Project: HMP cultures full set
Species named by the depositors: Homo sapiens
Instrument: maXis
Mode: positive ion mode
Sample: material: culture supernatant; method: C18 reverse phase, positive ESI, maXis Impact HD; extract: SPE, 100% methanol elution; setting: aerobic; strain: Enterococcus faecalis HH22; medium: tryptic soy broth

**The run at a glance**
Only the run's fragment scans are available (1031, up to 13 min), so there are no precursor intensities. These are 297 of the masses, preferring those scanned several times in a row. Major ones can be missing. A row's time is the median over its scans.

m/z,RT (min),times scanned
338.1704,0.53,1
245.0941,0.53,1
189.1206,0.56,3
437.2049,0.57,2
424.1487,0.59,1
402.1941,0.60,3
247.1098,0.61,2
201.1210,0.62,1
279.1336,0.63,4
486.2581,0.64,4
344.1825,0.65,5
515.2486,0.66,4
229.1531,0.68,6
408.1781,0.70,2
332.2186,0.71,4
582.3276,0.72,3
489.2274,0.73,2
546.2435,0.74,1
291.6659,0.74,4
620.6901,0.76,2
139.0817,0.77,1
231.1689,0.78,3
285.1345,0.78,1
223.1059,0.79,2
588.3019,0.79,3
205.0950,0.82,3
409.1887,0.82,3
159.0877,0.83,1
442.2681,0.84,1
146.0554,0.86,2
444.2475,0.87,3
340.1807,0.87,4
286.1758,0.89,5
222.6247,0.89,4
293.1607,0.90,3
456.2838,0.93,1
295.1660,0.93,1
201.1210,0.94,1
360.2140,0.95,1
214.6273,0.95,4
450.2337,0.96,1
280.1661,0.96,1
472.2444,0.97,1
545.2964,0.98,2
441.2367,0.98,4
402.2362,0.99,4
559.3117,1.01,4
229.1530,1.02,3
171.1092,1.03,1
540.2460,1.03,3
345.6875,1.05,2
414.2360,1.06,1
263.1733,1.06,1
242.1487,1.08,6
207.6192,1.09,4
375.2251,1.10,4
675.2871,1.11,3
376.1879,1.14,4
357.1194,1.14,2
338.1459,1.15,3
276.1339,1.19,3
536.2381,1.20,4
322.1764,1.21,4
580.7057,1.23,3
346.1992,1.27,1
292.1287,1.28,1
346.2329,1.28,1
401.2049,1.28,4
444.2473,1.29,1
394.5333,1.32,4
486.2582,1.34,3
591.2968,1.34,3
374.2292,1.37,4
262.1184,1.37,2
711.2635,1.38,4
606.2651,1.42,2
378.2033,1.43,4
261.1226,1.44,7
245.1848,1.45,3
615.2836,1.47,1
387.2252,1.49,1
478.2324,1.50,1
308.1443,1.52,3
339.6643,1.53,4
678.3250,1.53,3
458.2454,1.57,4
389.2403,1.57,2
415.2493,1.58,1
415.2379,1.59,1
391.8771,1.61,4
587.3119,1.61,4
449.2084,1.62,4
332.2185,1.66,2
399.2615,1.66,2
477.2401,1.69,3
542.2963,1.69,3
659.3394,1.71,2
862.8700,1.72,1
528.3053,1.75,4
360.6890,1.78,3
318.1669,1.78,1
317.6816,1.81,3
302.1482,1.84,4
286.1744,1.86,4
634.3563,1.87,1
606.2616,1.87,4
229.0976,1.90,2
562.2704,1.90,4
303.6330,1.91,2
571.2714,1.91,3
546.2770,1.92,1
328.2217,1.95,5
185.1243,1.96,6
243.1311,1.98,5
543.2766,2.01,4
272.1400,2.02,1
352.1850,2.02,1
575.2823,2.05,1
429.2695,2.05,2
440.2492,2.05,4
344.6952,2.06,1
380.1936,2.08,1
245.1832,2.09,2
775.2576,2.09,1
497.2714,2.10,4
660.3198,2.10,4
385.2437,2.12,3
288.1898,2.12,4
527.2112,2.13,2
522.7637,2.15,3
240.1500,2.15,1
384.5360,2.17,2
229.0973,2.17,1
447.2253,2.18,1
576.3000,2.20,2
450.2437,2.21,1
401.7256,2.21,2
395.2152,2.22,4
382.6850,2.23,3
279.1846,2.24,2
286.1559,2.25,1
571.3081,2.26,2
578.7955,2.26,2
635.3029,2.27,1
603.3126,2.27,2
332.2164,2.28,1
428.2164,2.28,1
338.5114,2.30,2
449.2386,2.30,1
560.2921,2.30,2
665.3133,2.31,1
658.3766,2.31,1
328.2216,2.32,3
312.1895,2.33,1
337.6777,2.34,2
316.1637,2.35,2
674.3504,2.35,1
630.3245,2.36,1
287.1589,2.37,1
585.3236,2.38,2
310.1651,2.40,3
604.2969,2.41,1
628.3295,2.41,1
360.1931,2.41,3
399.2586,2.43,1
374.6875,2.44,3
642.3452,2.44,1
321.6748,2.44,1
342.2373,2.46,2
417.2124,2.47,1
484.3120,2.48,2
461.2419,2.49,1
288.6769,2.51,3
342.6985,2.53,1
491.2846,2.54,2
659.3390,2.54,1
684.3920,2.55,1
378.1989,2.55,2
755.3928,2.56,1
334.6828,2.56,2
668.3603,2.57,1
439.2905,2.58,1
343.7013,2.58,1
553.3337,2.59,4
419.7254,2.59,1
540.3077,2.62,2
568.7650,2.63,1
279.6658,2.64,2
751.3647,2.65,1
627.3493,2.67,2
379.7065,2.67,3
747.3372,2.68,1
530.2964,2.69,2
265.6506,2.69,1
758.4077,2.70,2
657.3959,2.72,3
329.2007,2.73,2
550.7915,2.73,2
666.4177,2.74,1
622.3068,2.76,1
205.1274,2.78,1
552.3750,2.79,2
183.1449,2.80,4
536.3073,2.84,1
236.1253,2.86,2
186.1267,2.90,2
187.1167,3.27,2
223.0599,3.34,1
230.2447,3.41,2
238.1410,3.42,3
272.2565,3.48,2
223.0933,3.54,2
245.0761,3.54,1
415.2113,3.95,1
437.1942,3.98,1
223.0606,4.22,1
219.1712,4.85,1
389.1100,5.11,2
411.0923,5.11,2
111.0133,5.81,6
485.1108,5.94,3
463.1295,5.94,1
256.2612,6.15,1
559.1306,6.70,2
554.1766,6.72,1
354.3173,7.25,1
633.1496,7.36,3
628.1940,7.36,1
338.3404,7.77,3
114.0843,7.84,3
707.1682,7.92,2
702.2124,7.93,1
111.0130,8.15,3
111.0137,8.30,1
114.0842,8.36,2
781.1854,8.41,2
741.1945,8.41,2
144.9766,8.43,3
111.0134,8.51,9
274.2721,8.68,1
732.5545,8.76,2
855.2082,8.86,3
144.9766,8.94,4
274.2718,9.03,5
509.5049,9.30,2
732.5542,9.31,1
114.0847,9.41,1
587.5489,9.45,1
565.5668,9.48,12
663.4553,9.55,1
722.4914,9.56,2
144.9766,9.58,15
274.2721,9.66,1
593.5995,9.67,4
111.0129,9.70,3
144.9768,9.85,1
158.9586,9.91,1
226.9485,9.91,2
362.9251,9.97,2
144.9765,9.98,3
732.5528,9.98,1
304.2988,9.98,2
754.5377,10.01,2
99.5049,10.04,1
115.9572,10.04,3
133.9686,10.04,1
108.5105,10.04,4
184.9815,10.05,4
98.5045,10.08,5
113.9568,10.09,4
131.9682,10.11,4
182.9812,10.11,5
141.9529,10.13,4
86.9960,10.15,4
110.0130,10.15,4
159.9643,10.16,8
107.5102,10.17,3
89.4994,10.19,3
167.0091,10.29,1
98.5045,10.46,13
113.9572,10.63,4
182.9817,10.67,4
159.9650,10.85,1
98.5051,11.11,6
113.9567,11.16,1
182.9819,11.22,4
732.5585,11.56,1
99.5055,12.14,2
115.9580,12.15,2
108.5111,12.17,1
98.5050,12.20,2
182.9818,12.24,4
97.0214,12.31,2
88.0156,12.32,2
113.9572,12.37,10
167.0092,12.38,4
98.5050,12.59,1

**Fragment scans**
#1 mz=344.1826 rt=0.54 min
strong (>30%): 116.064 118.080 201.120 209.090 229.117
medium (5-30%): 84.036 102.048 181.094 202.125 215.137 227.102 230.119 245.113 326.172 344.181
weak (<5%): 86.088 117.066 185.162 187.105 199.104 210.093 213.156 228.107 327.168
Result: C15H26N3O6+; most likely C15H25N3O6 as [M+H]+. No structure assigned.

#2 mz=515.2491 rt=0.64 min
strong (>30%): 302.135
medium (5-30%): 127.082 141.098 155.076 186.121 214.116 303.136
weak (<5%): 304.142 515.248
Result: C21H35N6O9+; most likely C21H34N6O9 as [M+H]+. No structure assigned. Estimated probability 0.99. Class: Carboxylic acids and derivatives.
Annotated peaks: m/z 302.135 C12H20N3O6+ | m/z 515.248 C21H35N6O9+ precursor
Candidates for C21H34N6O9 [M+H]+, with the chance of each: CC(C)C(NC(=O)C(N)CC(N)=O)C(=O)N1CCCC1C(=O)NCC(=O)NC(CCC(=O)O)C(=O)O (in silico), p=0.21 | not listed, p=0.79

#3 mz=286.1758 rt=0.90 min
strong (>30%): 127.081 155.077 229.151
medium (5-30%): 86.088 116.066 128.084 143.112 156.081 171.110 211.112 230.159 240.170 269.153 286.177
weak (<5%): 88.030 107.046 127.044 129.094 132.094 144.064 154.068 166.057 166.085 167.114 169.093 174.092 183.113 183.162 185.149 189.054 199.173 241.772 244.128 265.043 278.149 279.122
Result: C13H24N3O4+; most likely C13H23N3O4 as [M+H]+. No structure assigned. Much of the strong signal is not assigned to this ion.

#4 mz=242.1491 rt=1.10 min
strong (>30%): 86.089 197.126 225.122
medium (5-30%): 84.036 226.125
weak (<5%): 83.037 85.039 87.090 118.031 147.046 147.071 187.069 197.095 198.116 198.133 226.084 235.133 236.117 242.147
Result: C11H20N3O3+; most likely C11H19N3O3 as [M+H]+. No structure assigned. Estimated probability 0.74.
Annotated peaks: m/z 197.126 C10H17N2O2+ loss of CH3NO | m/z 225.122 C11H17N2O3+ loss of NH3 | m/z 242.147 C11H20N3O3+ precursor

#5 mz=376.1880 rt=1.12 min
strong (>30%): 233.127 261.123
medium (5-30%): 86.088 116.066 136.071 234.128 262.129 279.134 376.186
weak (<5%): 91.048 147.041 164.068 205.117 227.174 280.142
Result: Likely Pro-Tyr-Pro, O=C(NC(Cc1ccc(O)cc1)C(=O)N1CCCC1C(=O)O)C1CCCN1 or a close isomer (C19H25N3O5, [M+H]+). Estimated probability 0.74.
Annotated peaks: m/z 136.071 C3H10N3O3+ | m/z 233.127 C13H17N2O2+ loss of C6H9NO3 | m/z 261.123 C14H17N2O3+ loss of C5H9NO2 | m/z 279.134 C14H19N2O4+ loss of C5H7NO | m/z 376.186 C19H26N3O5+ precursor

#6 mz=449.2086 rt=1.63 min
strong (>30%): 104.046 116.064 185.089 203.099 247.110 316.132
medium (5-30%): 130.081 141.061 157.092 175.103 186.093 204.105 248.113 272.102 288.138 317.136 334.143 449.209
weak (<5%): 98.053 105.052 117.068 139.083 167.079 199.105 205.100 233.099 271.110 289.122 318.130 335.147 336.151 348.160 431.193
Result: Tentatively CSCCC(NC(=O)C(NC(=O)C(N)C(C)O)C(C)O)C(=O)N1CCCC1C(=O)O or a related isomer (C18H32N4O7S, [M+H]+). Estimated probability 0.58. Class: Carboxylic acids and derivatives.
Annotated peaks: m/z 247.110 C10H19N2O3S+ | m/z 271.110 C12H19N2O3S+ loss of C6H14N2O4 | m/z 288.138 C12H22N3O3S+ loss of C6H11NO4 | m/z 316.132 C13H22N3O4S+ loss of C5H11NO3 | m/z 334.143 C13H24N3O5S+ loss of C5H9NO2 | m/z 431.193 C18H31N4O6S+ loss of H2O | m/z 449.209 C18H33N4O7S+ precursor

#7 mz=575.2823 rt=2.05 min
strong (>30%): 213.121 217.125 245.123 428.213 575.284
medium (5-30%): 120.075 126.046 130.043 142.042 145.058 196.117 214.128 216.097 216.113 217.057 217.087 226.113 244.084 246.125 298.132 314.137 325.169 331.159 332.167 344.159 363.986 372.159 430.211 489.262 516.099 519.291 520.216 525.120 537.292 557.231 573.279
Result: Tentatively NC(=O)CCC(NC(=O)C1CCCN1C(=O)C1CCCN1C(=O)C(N)Cc1ccccc1)C(=O)NC(CO)C(=O)O or a related isomer (C27H38N6O8, [M+H]+). Estimated probability 0.68. Class: Polypeptides. A better scan would help confirm this.
Annotated peaks: m/z 126.046 C10H6+• | m/z 196.117 C7H18NO5+ | m/z 213.121 C8H15N5O2+• | m/z 214.128 C8H16N5O2+ | m/z 216.097 C8H14N3O4+ | m/z 216.113 C12H14N3O+ | m/z 217.057 C6H9N4O5+ | m/z 226.113 C5H16N5O5+ | m/z 244.084 C13H12N2O3+• | m/z 245.123 C9H17N4O4+ | m/z 298.132 C20H16N3+ | m/z 314.137 C18H20NO4+ | m/z 325.169 C11H25N4O7+ | m/z 331.159 C13H23N4O6+ | m/z 332.167 C13H24N4O6+• | m/z 344.159 C18H22N3O4+ | m/z 372.159 C24H22NO3+ | m/z 428.213 C18H30N5O7+ loss of C9H9NO | m/z 430.211 C26H28N3O3+ | m/z 519.291 C25H39N6O6+ loss of C2O2

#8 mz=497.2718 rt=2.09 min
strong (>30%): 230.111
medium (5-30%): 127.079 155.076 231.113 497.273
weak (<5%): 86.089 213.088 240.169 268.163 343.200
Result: Tentatively CCC(C)C(NC(=O)C1CCCN1C(=O)CN)C(=O)N1CCCC1C(=O)NC(CC(N)=O)C(=O)O or a related isomer (C22H36N6O7, [M+H]+). Estimated probability 0.52. Class: Polypeptides.
Annotated peaks: m/z 230.111 C7H14N6O3+• | m/z 240.169 C12H22N3O2+ | m/z 497.273 C22H37N6O7+ precursor

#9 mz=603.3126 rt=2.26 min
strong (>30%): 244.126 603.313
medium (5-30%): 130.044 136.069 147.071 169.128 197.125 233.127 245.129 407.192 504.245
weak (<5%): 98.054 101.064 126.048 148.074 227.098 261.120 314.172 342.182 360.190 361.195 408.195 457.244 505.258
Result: Likely CC(C)C(N)C(=O)N1CCCC1C(=O)NC(Cc1ccc(O)cc1)C(=O)N1CCCC1C(=O)NC(CCC(N)=O)C(=O)O or a close isomer (C29H42N6O8, [M+H]+). Estimated probability 0.75.
Annotated peaks: m/z 197.125 C5H17N4O4+ | m/z 227.098 C5H15N4O6+ | m/z 233.127 C13H17N2O2+ | m/z 244.126 C8H16N6O3+• | m/z 360.190 C19H26N3O4+ | m/z 407.192 C19H27N4O6+ loss of C10H16N2O2 | m/z 504.245 C24H34N5O7+ loss of C5H9NO | m/z 603.313 C29H43N6O8+ precursor

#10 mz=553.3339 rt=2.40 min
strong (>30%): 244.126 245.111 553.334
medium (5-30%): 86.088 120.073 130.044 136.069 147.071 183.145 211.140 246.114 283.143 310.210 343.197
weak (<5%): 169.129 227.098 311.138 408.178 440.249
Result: Tentatively CC(C)CC(N)C(=O)N1CCCC1C(=O)NC(C(=O)N1CCCC1C(=O)NC(CCC(N)=O)C(=O)O)C(C)C or a related isomer (C26H44N6O7, [M+H]+). Estimated probability 0.56.
Annotated peaks: m/z 211.140 C6H19N4O4+ | m/z 244.126 C5H18N5O6+ | m/z 283.143 C17H19N2O2+ | m/z 343.197 C15H27N4O5+ | m/z 553.334 C26H45N6O7+ precursor

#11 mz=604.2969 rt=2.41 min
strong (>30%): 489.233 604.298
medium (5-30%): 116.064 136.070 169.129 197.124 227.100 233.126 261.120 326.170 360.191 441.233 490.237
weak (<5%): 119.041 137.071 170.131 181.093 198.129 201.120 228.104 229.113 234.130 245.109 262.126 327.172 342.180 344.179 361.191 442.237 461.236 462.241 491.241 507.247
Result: Likely beta-casochemotide-1, CC(C)C(NC(=O)C1CCCN1C(=O)C(N)Cc1ccc(O)cc1)C(=O)NC(CCC(=O)O)C(=O)N1CCCC1C(=O)O or a close isomer (C29H41N5O9, [M+H]+). Estimated probability 0.72. Class: Polypeptides.
Annotated peaks: m/z 197.124 C5H17N4O4+ | m/z 229.113 C5H17N4O6+ | m/z 245.109 C5H17N4O7+ | m/z 326.170 C15H24N3O5+ | m/z 360.191 C19H26N3O4+ | m/z 441.233 C20H33N4O7+ loss of C9H9NO2 | m/z 461.236 C23H33N4O6+ loss of C6H9NO3 | m/z 489.233 C24H33N4O7+ loss of C5H9NO2 | m/z 604.298 C29H42N5O9+ precursor

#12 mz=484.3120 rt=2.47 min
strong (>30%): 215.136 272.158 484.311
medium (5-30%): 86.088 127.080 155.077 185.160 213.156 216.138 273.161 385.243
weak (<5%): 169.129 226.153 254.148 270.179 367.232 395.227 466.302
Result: Tentatively CC(C)CC(NC(=O)C(N)C(C)C)C(=O)NCC(=O)N1CCCC1C(=O)NC(C(=O)O)C(C)C or a related isomer (C23H41N5O6, [M+H]+). Estimated probability 0.50. Class: Polypeptides.
Annotated peaks: m/z 254.148 C12H20N3O3+ | m/z 270.179 C13H24N3O3+ | m/z 385.243 C18H33N4O5+ loss of C5H9NO | m/z 466.302 C23H40N5O5+ loss of H2O | m/z 484.311 C23H42N5O6+ precursor
Candidates for C23H41N5O6 [M+H]+, with the chance of each: CC(C)CC(NC(=O)C(N)C(C)C)C(=O)NCC(=O)N1CCCC1C(=O)NC(C(=O)O)C(C)C, p=0.20 | not listed, p=0.80

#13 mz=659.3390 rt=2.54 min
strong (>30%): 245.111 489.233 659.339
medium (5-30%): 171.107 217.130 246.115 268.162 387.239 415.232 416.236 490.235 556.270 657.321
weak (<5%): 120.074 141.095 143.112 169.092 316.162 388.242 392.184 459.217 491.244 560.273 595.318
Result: Likely CC(NC(=O)C(N)C(C)C)C(=O)N1CCCC1C(=O)NC(Cc1ccccc1)C(=O)N1CCCC1C(=O)NC(CCC(=O)O)C(=O)O or a close isomer (C32H46N6O9, [M+H]+). Estimated probability 0.71. Class: Carboxylic acids and derivatives.
Annotated peaks: m/z 217.130 C8H17N4O3+ | m/z 489.233 C24H33N4O7+ loss of C8H14N2O2 | m/z 659.339 C32H47N6O9+ precursor

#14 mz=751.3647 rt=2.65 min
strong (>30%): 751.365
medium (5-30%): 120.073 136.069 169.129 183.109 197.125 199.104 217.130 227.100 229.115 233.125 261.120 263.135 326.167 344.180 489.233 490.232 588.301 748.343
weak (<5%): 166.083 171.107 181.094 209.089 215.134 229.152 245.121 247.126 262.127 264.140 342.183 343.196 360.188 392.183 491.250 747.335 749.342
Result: Tentatively CC(C)C(NC(=O)C1CCCN1C(=O)C(N)Cc1ccc(O)cc1)C(=O)NC(CCC(=O)O)C(=O)N1CCCC1C(=O)NC(Cc1ccccc1)C(=O)O or a related isomer (C38H50N6O10, [M+H]+). Estimated probability 0.52. Class: Carboxylic acids and derivatives.
Annotated peaks: m/z 166.083 C4H12N3O4+ | m/z 181.094 C4H13N4O4+ | m/z 183.109 C4H15N4O4+ | m/z 197.125 C5H17N4O4+ | m/z 199.104 C4H15N4O5+ | m/z 229.115 C8H15N5O3+• | m/z 233.125 C8H17N4O4+ | m/z 262.127 C11H20NO6+ | m/z 263.135 C9H19N4O5+ | m/z 326.167 C10H24N5O7+ | m/z 342.183 C24H24NO+ | m/z 344.180 C15H26N3O6+ | m/z 489.233 C24H33N4O7+ | m/z 751.365 C38H51N6O10+ precursor
Candidates for C38H50N6O10 [M+H]+, with the chance of each: CC(C)C(NC(=O)C1CCCN1C(=O)C(N)Cc1ccc(O)cc1)C(=O)NC(CCC(=O)O)C(=O)N1CCCC1C(=O)NC(Cc1ccccc1)C(=O)O, p=0.33 | CC(C)C(NC(=O)C(N)Cc1ccc(O)cc1)C(=O)N1CCCC1C(=O)NC(CCC(=O)O)C(=O)N1CCCC1C(=O)NC(Cc1ccccc1)C(=O)O, p=0.16 | not listed, p=0.51

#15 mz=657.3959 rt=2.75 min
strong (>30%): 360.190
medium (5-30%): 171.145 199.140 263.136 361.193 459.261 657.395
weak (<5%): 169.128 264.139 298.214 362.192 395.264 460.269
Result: Likely CC(C)C(N)C(=O)NC(C(=O)NC(C(=O)N1CCCC1C(=O)N1CCCC1C(=O)NC(Cc1ccccc1)C(=O)O)C(C)C)C(C)C or a close isomer (C34H52N6O7, [M+H]+). Estimated probability 0.72. Class: Polypeptides.
Annotated peaks: m/z 360.190 C19H26N3O4+ | m/z 459.261 C24H35N4O5+ loss of C10H18N2O2 | m/z 657.395 C34H53N6O7+ precursor

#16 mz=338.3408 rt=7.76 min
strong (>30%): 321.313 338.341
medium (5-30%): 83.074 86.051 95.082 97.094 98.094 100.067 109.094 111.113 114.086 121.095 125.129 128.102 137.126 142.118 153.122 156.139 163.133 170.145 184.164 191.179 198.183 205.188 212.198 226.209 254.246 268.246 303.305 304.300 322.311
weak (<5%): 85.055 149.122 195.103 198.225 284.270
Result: Probably FA 22:1 amide, C22H43NO, as [M+H]+.

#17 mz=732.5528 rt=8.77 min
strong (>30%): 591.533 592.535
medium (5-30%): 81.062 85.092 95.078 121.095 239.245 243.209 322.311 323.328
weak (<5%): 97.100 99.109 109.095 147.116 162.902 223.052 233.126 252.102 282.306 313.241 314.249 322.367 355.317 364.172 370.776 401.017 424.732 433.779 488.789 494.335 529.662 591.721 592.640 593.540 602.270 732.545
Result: PE 35:1, C40H78NO8P, [M+H]+; phosphatidylethanolamine by its class-specific fragments.
Annotated peaks: m/z 97.100 C7H13+ | m/z 243.209 C18H27+ | m/z 322.311 C21H40NO+ | m/z 323.328 C22H43O+ | m/z 591.533 C38H71O4+ loss of C2H8NO4P | m/z 732.545 C40H79NO8P+ precursor

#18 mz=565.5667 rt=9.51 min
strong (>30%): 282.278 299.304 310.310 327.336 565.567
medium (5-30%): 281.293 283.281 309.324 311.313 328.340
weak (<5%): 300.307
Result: Likely N-[2-(hexadecanoylamino)ethyl]octadecanamide, CCCCCCCCCCCCCCCCCC(=O)NCCNC(=O)CCCCCCCCCCCCCCC or a close isomer (C36H72N2O2, [M+H]+). Estimated probability 0.73.
Annotated peaks: m/z 281.293 C18H37N2+ | m/z 282.278 C18H36NO+ | m/z 299.304 C18H39N2O+ | m/z 309.324 C20H41N2+ | m/z 310.310 C20H40NO+ | m/z 327.336 C20H43N2O+ | m/z 565.567 C36H73N2O2+ precursor

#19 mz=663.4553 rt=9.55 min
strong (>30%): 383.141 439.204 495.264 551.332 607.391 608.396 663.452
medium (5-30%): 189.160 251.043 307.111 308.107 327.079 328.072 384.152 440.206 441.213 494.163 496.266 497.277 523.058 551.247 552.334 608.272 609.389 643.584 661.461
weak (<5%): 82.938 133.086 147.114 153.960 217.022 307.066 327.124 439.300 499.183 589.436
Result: Formula C42H63O4P, ion [M+H]+. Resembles Tris(2,4-di-tert-butylphenyl)phosphate (CC(C)(C)c1ccc(OP(=O)(Oc2ccc(C(C)(C)C)cc2C(C)(C)C)Oc2ccc(C(C)(C)C)cc2C(C)(C)C)c(C(C)(C)C)c1) but not peak for peak; possibly an isomer. Class: Organic acids and derivatives > Organic phosphoric acids and derivatives.
Annotated peaks: m/z 383.141 C22H24O4P+ | m/z 439.204 C26H32O4P+ | m/z 495.264 C30H40O4P+ loss of C12H24 | m/z 497.277 C30H42O4P+ loss of C12H22 | m/z 607.391 C38H56O4P+ loss of C4H8 | m/z 608.396 C38H57O4P+• | m/z 663.452 C42H64O4P+ precursor

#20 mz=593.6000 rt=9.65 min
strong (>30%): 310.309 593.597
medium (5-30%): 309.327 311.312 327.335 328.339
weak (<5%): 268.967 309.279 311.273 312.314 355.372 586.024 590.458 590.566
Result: Likely CCCCCCCCCCCCCCCCCC(=O)NCCNC(=O)CCCCCCCCCCCCCCCCC or a close isomer (C38H76N2O2, [M+H]+). Estimated probability 0.74. Class: Fatty Acyls.
Annotated peaks: m/z 309.327 C20H41N2+ | m/z 310.309 C20H40NO+ | m/z 327.335 C20H43N2O+ | m/z 593.597 C38H77N2O2+ precursor

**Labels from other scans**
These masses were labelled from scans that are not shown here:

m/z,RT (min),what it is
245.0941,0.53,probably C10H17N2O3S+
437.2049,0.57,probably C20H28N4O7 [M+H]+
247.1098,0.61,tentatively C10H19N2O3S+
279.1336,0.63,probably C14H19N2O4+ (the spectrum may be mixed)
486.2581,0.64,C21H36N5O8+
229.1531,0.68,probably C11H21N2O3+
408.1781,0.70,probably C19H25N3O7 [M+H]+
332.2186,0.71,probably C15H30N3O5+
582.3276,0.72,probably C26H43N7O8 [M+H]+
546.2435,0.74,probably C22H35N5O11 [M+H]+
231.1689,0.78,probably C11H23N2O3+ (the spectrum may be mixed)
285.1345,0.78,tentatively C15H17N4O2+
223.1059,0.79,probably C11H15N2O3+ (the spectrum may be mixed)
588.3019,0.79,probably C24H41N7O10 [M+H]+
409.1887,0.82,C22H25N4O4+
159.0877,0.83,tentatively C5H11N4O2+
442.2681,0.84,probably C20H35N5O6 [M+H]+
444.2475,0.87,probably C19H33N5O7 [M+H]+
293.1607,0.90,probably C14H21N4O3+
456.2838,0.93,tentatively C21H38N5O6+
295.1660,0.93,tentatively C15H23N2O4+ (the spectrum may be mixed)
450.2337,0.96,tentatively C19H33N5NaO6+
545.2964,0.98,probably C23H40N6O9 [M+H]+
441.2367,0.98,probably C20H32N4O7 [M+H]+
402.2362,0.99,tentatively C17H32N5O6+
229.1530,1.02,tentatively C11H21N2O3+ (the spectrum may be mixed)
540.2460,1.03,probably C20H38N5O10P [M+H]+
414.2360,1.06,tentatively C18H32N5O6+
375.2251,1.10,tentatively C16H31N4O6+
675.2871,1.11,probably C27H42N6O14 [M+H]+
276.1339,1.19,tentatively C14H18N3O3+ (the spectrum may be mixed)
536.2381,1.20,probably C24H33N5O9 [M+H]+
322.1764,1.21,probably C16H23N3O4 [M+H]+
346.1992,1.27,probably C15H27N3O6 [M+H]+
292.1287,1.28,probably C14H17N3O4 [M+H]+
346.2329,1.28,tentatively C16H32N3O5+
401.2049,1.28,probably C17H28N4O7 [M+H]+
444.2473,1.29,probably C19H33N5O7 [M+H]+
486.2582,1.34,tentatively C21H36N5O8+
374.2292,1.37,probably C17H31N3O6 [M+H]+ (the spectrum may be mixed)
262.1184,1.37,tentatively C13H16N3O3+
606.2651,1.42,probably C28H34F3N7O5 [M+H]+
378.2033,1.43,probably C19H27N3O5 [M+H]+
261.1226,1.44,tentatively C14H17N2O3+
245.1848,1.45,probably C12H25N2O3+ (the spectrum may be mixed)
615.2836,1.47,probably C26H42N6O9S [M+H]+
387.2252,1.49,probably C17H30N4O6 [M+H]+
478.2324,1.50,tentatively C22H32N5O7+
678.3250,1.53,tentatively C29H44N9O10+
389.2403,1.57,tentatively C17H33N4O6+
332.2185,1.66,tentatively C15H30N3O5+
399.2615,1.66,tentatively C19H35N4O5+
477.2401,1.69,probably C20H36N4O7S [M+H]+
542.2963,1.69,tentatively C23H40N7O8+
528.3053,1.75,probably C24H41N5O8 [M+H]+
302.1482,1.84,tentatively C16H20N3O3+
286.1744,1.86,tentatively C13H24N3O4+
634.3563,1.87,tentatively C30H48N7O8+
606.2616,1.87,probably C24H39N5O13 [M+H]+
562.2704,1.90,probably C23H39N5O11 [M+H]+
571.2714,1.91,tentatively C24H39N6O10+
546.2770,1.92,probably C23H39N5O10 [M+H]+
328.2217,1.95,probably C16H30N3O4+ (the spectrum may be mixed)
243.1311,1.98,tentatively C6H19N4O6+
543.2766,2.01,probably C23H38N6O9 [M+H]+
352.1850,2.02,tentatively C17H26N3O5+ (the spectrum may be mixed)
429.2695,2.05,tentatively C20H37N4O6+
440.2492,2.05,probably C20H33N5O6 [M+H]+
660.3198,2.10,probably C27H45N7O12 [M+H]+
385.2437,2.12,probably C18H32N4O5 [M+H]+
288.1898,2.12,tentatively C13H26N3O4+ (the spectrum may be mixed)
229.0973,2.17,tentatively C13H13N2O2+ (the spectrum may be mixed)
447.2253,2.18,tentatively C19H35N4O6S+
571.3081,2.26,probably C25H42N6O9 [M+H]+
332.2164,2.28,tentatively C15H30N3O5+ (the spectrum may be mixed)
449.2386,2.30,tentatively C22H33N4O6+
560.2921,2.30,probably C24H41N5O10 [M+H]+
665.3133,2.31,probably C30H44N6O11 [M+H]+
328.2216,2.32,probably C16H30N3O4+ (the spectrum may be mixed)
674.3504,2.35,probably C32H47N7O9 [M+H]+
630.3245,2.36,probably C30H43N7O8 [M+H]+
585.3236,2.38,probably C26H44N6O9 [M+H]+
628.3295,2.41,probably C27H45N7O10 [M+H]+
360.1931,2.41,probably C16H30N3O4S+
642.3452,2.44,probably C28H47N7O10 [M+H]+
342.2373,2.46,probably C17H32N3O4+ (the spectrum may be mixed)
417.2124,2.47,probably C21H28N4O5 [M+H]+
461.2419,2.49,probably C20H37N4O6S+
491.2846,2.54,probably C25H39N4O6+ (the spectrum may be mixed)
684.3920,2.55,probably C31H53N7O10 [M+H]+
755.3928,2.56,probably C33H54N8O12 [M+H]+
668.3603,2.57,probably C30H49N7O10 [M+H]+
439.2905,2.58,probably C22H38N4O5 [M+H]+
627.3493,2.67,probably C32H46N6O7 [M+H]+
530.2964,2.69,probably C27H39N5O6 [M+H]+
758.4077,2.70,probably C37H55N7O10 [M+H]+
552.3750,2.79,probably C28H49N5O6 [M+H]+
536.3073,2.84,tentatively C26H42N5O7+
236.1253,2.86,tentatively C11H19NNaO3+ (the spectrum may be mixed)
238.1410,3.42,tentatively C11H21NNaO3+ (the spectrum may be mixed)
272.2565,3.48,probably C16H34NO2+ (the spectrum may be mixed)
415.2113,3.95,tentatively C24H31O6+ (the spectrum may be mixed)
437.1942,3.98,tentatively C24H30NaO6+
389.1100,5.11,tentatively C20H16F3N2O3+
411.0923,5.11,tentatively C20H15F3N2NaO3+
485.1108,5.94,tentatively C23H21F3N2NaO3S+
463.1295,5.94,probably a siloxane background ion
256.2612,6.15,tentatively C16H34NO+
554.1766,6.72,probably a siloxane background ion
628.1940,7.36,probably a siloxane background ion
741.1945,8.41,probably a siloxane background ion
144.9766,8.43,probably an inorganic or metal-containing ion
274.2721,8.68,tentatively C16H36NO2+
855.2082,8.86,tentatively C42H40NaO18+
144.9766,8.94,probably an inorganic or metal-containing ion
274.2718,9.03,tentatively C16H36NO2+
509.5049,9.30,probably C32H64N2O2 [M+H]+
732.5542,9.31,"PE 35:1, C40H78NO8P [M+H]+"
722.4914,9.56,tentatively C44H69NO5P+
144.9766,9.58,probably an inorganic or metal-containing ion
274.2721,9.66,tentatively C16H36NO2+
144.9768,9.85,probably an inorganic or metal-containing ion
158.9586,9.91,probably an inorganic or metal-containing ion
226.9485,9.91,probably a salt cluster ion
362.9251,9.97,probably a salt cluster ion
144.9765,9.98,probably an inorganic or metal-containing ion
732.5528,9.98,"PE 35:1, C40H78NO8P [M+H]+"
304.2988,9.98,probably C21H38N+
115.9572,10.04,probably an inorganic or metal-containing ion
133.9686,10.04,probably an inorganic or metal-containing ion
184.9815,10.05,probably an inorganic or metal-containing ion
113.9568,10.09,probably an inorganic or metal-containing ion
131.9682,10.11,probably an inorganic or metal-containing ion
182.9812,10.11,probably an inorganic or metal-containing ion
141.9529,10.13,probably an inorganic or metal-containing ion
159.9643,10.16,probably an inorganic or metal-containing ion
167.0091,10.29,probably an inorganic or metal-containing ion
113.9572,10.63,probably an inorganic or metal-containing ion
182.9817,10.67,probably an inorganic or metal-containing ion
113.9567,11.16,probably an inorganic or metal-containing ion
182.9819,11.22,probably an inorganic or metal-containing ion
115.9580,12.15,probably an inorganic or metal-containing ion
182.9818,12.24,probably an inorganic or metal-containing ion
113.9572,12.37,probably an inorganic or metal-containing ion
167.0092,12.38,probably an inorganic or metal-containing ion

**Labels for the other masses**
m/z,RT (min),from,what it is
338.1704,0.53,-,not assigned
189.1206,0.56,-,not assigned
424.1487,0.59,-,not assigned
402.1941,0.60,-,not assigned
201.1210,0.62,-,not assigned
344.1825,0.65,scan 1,probably C15H25N3O6 [M+H]+
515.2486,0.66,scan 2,probably C21H34N6O9 [M+H]+
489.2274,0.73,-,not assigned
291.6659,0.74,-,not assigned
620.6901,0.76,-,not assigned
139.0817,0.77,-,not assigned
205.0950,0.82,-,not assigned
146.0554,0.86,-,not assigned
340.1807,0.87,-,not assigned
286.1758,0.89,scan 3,probably C13H23N3O4 [M+H]+ (the spectrum may be mixed)
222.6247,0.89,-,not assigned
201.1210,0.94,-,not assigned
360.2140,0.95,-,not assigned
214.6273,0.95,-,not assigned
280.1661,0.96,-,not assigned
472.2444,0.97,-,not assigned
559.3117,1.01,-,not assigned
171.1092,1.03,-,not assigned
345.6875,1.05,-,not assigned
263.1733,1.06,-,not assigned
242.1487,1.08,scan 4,probably C11H19N3O3 [M+H]+
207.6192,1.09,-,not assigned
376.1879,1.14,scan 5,"likely Pro-Tyr-Pro or an isomer, C19H25N3O5 [M+H]+"
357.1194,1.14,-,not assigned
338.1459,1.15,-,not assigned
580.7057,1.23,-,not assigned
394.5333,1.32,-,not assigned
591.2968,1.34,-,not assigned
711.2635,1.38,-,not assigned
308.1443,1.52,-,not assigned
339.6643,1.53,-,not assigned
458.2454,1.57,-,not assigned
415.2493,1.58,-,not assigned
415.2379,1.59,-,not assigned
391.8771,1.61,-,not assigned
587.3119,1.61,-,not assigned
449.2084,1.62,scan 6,"tentatively CSCCC(NC(=O)C(NC(=O)C(N)C(C)O)C(C)O)C(=O)N1CCCC1C(=O)O or an isomer, C18H32N4O7S [M+H]+"
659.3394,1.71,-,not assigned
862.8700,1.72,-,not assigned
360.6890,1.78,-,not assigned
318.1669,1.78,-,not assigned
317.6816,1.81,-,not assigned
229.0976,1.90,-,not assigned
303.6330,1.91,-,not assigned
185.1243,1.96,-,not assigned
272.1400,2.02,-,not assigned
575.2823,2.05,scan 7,"tentatively NC(=O)CCC(NC(=O)C1CCCN1C(=O)C1CCCN1C(=O)C(N)Cc1ccccc1)C(=O)NC(CO)C(=O)O or an isomer, C27H38N6O8 [M+H]+"
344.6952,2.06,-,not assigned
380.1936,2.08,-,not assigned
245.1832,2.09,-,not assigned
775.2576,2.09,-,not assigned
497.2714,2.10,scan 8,"tentatively CCC(C)C(NC(=O)C1CCCN1C(=O)CN)C(=O)N1CCCC1C(=O)NC(CC(N)=O)C(=O)O or an isomer, C22H36N6O7 [M+H]+"
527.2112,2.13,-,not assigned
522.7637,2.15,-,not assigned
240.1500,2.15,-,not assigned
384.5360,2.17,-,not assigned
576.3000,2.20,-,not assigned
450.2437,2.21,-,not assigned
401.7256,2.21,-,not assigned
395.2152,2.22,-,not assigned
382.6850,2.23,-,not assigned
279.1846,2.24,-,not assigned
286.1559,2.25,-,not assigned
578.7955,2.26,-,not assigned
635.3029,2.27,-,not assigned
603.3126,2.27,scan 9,"likely CC(C)C(N)C(=O)N1CCCC1C(=O)NC(Cc1ccc(O)cc1)C(=O)N1CCCC1C(=O)NC(CCC(N)=O)C(=O)O or an isomer, C29H42N6O8 [M+H]+"
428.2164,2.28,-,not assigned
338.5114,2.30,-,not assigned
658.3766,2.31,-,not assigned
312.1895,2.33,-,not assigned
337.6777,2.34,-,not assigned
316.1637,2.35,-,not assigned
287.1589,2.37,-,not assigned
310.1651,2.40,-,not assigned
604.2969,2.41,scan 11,"likely beta-casochemotide-1 or an isomer, C29H41N5O9 [M+H]+"
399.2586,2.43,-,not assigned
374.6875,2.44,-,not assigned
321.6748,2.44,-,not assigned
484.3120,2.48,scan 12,"tentatively CC(C)CC(NC(=O)C(N)C(C)C)C(=O)NCC(=O)N1CCCC1C(=O)NC(C(=O)O)C(C)C or an isomer, C23H41N5O6 [M+H]+"
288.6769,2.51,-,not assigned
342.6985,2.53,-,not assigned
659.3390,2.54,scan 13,"likely CC(NC(=O)C(N)C(C)C)C(=O)N1CCCC1C(=O)NC(Cc1ccccc1)C(=O)N1CCCC1C(=O)NC(CCC(=O)O)C(=O)O or an isomer, C32H46N6O9 [M+H]+"
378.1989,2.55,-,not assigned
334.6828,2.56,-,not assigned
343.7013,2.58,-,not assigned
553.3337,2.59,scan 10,"tentatively CC(C)CC(N)C(=O)N1CCCC1C(=O)NC(C(=O)N1CCCC1C(=O)NC(CCC(N)=O)C(=O)O)C(C)C or an isomer, C26H44N6O7 [M+H]+"
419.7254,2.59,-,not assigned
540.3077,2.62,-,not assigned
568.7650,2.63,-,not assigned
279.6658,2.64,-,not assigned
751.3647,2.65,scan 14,"tentatively CC(C)C(NC(=O)C1CCCN1C(=O)C(N)Cc1ccc(O)cc1)C(=O)NC(CCC(=O)O)C(=O)N1CCCC1C(=O)NC(Cc1ccccc1)C(=O)O or an isomer, C38H50N6O10 [M+H]+"
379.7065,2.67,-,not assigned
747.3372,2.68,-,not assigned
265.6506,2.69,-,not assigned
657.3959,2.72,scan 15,"likely CC(C)C(N)C(=O)NC(C(=O)NC(C(=O)N1CCCC1C(=O)N1CCCC1C(=O)NC(Cc1ccccc1)C(=O)O)C(C)C)C(C)C or an isomer, C34H52N6O7 [M+H]+"
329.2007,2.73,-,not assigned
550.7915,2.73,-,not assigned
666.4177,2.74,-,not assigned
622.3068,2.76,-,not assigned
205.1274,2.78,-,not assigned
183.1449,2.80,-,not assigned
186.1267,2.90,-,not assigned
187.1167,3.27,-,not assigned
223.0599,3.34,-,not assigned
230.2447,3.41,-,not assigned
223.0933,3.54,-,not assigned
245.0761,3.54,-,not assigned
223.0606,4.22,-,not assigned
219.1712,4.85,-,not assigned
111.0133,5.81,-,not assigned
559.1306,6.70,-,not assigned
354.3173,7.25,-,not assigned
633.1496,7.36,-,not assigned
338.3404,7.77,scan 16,"likely FA 22:1 amide, C22H43NO [M+H]+, usually a lab contaminant"
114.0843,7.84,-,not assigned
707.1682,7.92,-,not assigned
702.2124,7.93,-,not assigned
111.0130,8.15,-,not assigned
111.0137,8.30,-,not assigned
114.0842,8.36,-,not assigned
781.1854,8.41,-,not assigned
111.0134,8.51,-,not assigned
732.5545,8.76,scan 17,"PE 35:1, C40H78NO8P [M+H]+"
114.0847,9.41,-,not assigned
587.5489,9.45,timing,"probably [M+Na]+ of the molecule that gives 565.5668 (likely N-[2-(hexadecanoylamino)ethyl]octadecanamide or an isomer), usually a lab contaminant"
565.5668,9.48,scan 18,"likely N-[2-(hexadecanoylamino)ethyl]octadecanamide or an isomer, C36H72N2O2 [M+H]+, usually a lab contaminant"
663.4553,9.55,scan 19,"tentatively Tris(2,4-di-tert-butylphenyl)phosphate or an isomer, C42H63O4P [M+H]+, usually a lab contaminant"
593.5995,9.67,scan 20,"likely CCCCCCCCCCCCCCCCCC(=O)NCCNC(=O)CCCCCCCCCCCCCCCCC or an isomer, C38H76N2O2 [M+H]+, usually a lab contaminant"
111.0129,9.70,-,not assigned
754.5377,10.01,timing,probably [M+Na]+ of the molecule that gives 732.5528 (PE 35:1)
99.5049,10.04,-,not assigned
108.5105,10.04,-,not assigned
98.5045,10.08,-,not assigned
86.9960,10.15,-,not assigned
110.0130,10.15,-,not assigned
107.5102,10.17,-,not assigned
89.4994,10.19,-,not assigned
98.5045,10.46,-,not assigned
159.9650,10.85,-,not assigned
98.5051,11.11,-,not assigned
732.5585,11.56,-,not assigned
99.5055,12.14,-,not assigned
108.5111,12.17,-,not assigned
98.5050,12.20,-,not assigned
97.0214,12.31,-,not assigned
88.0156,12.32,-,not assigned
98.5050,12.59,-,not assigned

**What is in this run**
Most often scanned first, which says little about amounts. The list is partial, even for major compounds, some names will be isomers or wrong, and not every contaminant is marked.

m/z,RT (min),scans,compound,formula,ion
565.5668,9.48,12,"likely N-[2-(hexadecanoylamino)ethyl]octadecanamide or an isomer, usually a lab contaminant",C36H72N2O2,[M+H]+
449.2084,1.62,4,tentatively CSCCC(NC(=O)C(NC(=O)C(N)C(C)O)C(C)O)C(=O)N1CCCC1C(=O)O or an isomer,C18H32N4O7S,[M+H]+
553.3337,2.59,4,tentatively CC(C)CC(N)C(=O)N1CCCC1C(=O)NC(C(=O)N1CCCC1C(=O)NC(CCC(N)=O)C(=O)O)C(C)C or an isomer,C26H44N6O7,[M+H]+
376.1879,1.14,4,likely Pro-Tyr-Pro or an isomer,C19H25N3O5,[M+H]+
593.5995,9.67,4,"likely CCCCCCCCCCCCCCCCCC(=O)NCCNC(=O)CCCCCCCCCCCCCCCCC or an isomer, usually a lab contaminant",C38H76N2O2,[M+H]+
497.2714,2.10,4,tentatively CCC(C)C(NC(=O)C1CCCN1C(=O)CN)C(=O)N1CCCC1C(=O)NC(CC(N)=O)C(=O)O or an isomer,C22H36N6O7,[M+H]+
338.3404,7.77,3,"likely FA 22:1 amide, usually a lab contaminant",C22H43NO,[M+H]+
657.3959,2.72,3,likely CC(C)C(N)C(=O)NC(C(=O)NC(C(=O)N1CCCC1C(=O)N1CCCC1C(=O)NC(Cc1ccccc1)C(=O)O)C(C)C)C(C)C or an isomer,C34H52N6O7,[M+H]+
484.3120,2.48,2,tentatively CC(C)CC(NC(=O)C(N)C(C)C)C(=O)NCC(=O)N1CCCC1C(=O)NC(C(=O)O)C(C)C or an isomer,C23H41N5O6,[M+H]+
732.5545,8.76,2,PE 35:1,C40H78NO8P,[M+H]+
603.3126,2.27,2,likely CC(C)C(N)C(=O)N1CCCC1C(=O)NC(Cc1ccc(O)cc1)C(=O)N1CCCC1C(=O)NC(CCC(N)=O)C(=O)O or an isomer,C29H42N6O8,[M+H]+
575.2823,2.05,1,tentatively NC(=O)CCC(NC(=O)C1CCCN1C(=O)C1CCCN1C(=O)C(N)Cc1ccccc1)C(=O)NC(CO)C(=O)O or an isomer,C27H38N6O8,[M+H]+
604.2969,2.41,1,likely beta-casochemotide-1 or an isomer,C29H41N5O9,[M+H]+
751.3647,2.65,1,tentatively CC(C)C(NC(=O)C1CCCN1C(=O)C(N)Cc1ccc(O)cc1)C(=O)NC(CCC(=O)O)C(=O)N1CCCC1C(=O)NC(Cc1ccccc1)C(=O)O or an isomer,C38H50N6O10,[M+H]+
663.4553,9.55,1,"tentatively Tris(2,4-di-tert-butylphenyl)phosphate or an isomer, usually a lab contaminant",C42H63O4P,[M+H]+
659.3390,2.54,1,likely CC(NC(=O)C(N)C(C)C)C(=O)N1CCCC1C(=O)NC(Cc1ccccc1)C(=O)N1CCCC1C(=O)NC(CCC(=O)O)C(=O)O or an isomer,C32H46N6O9,[M+H]+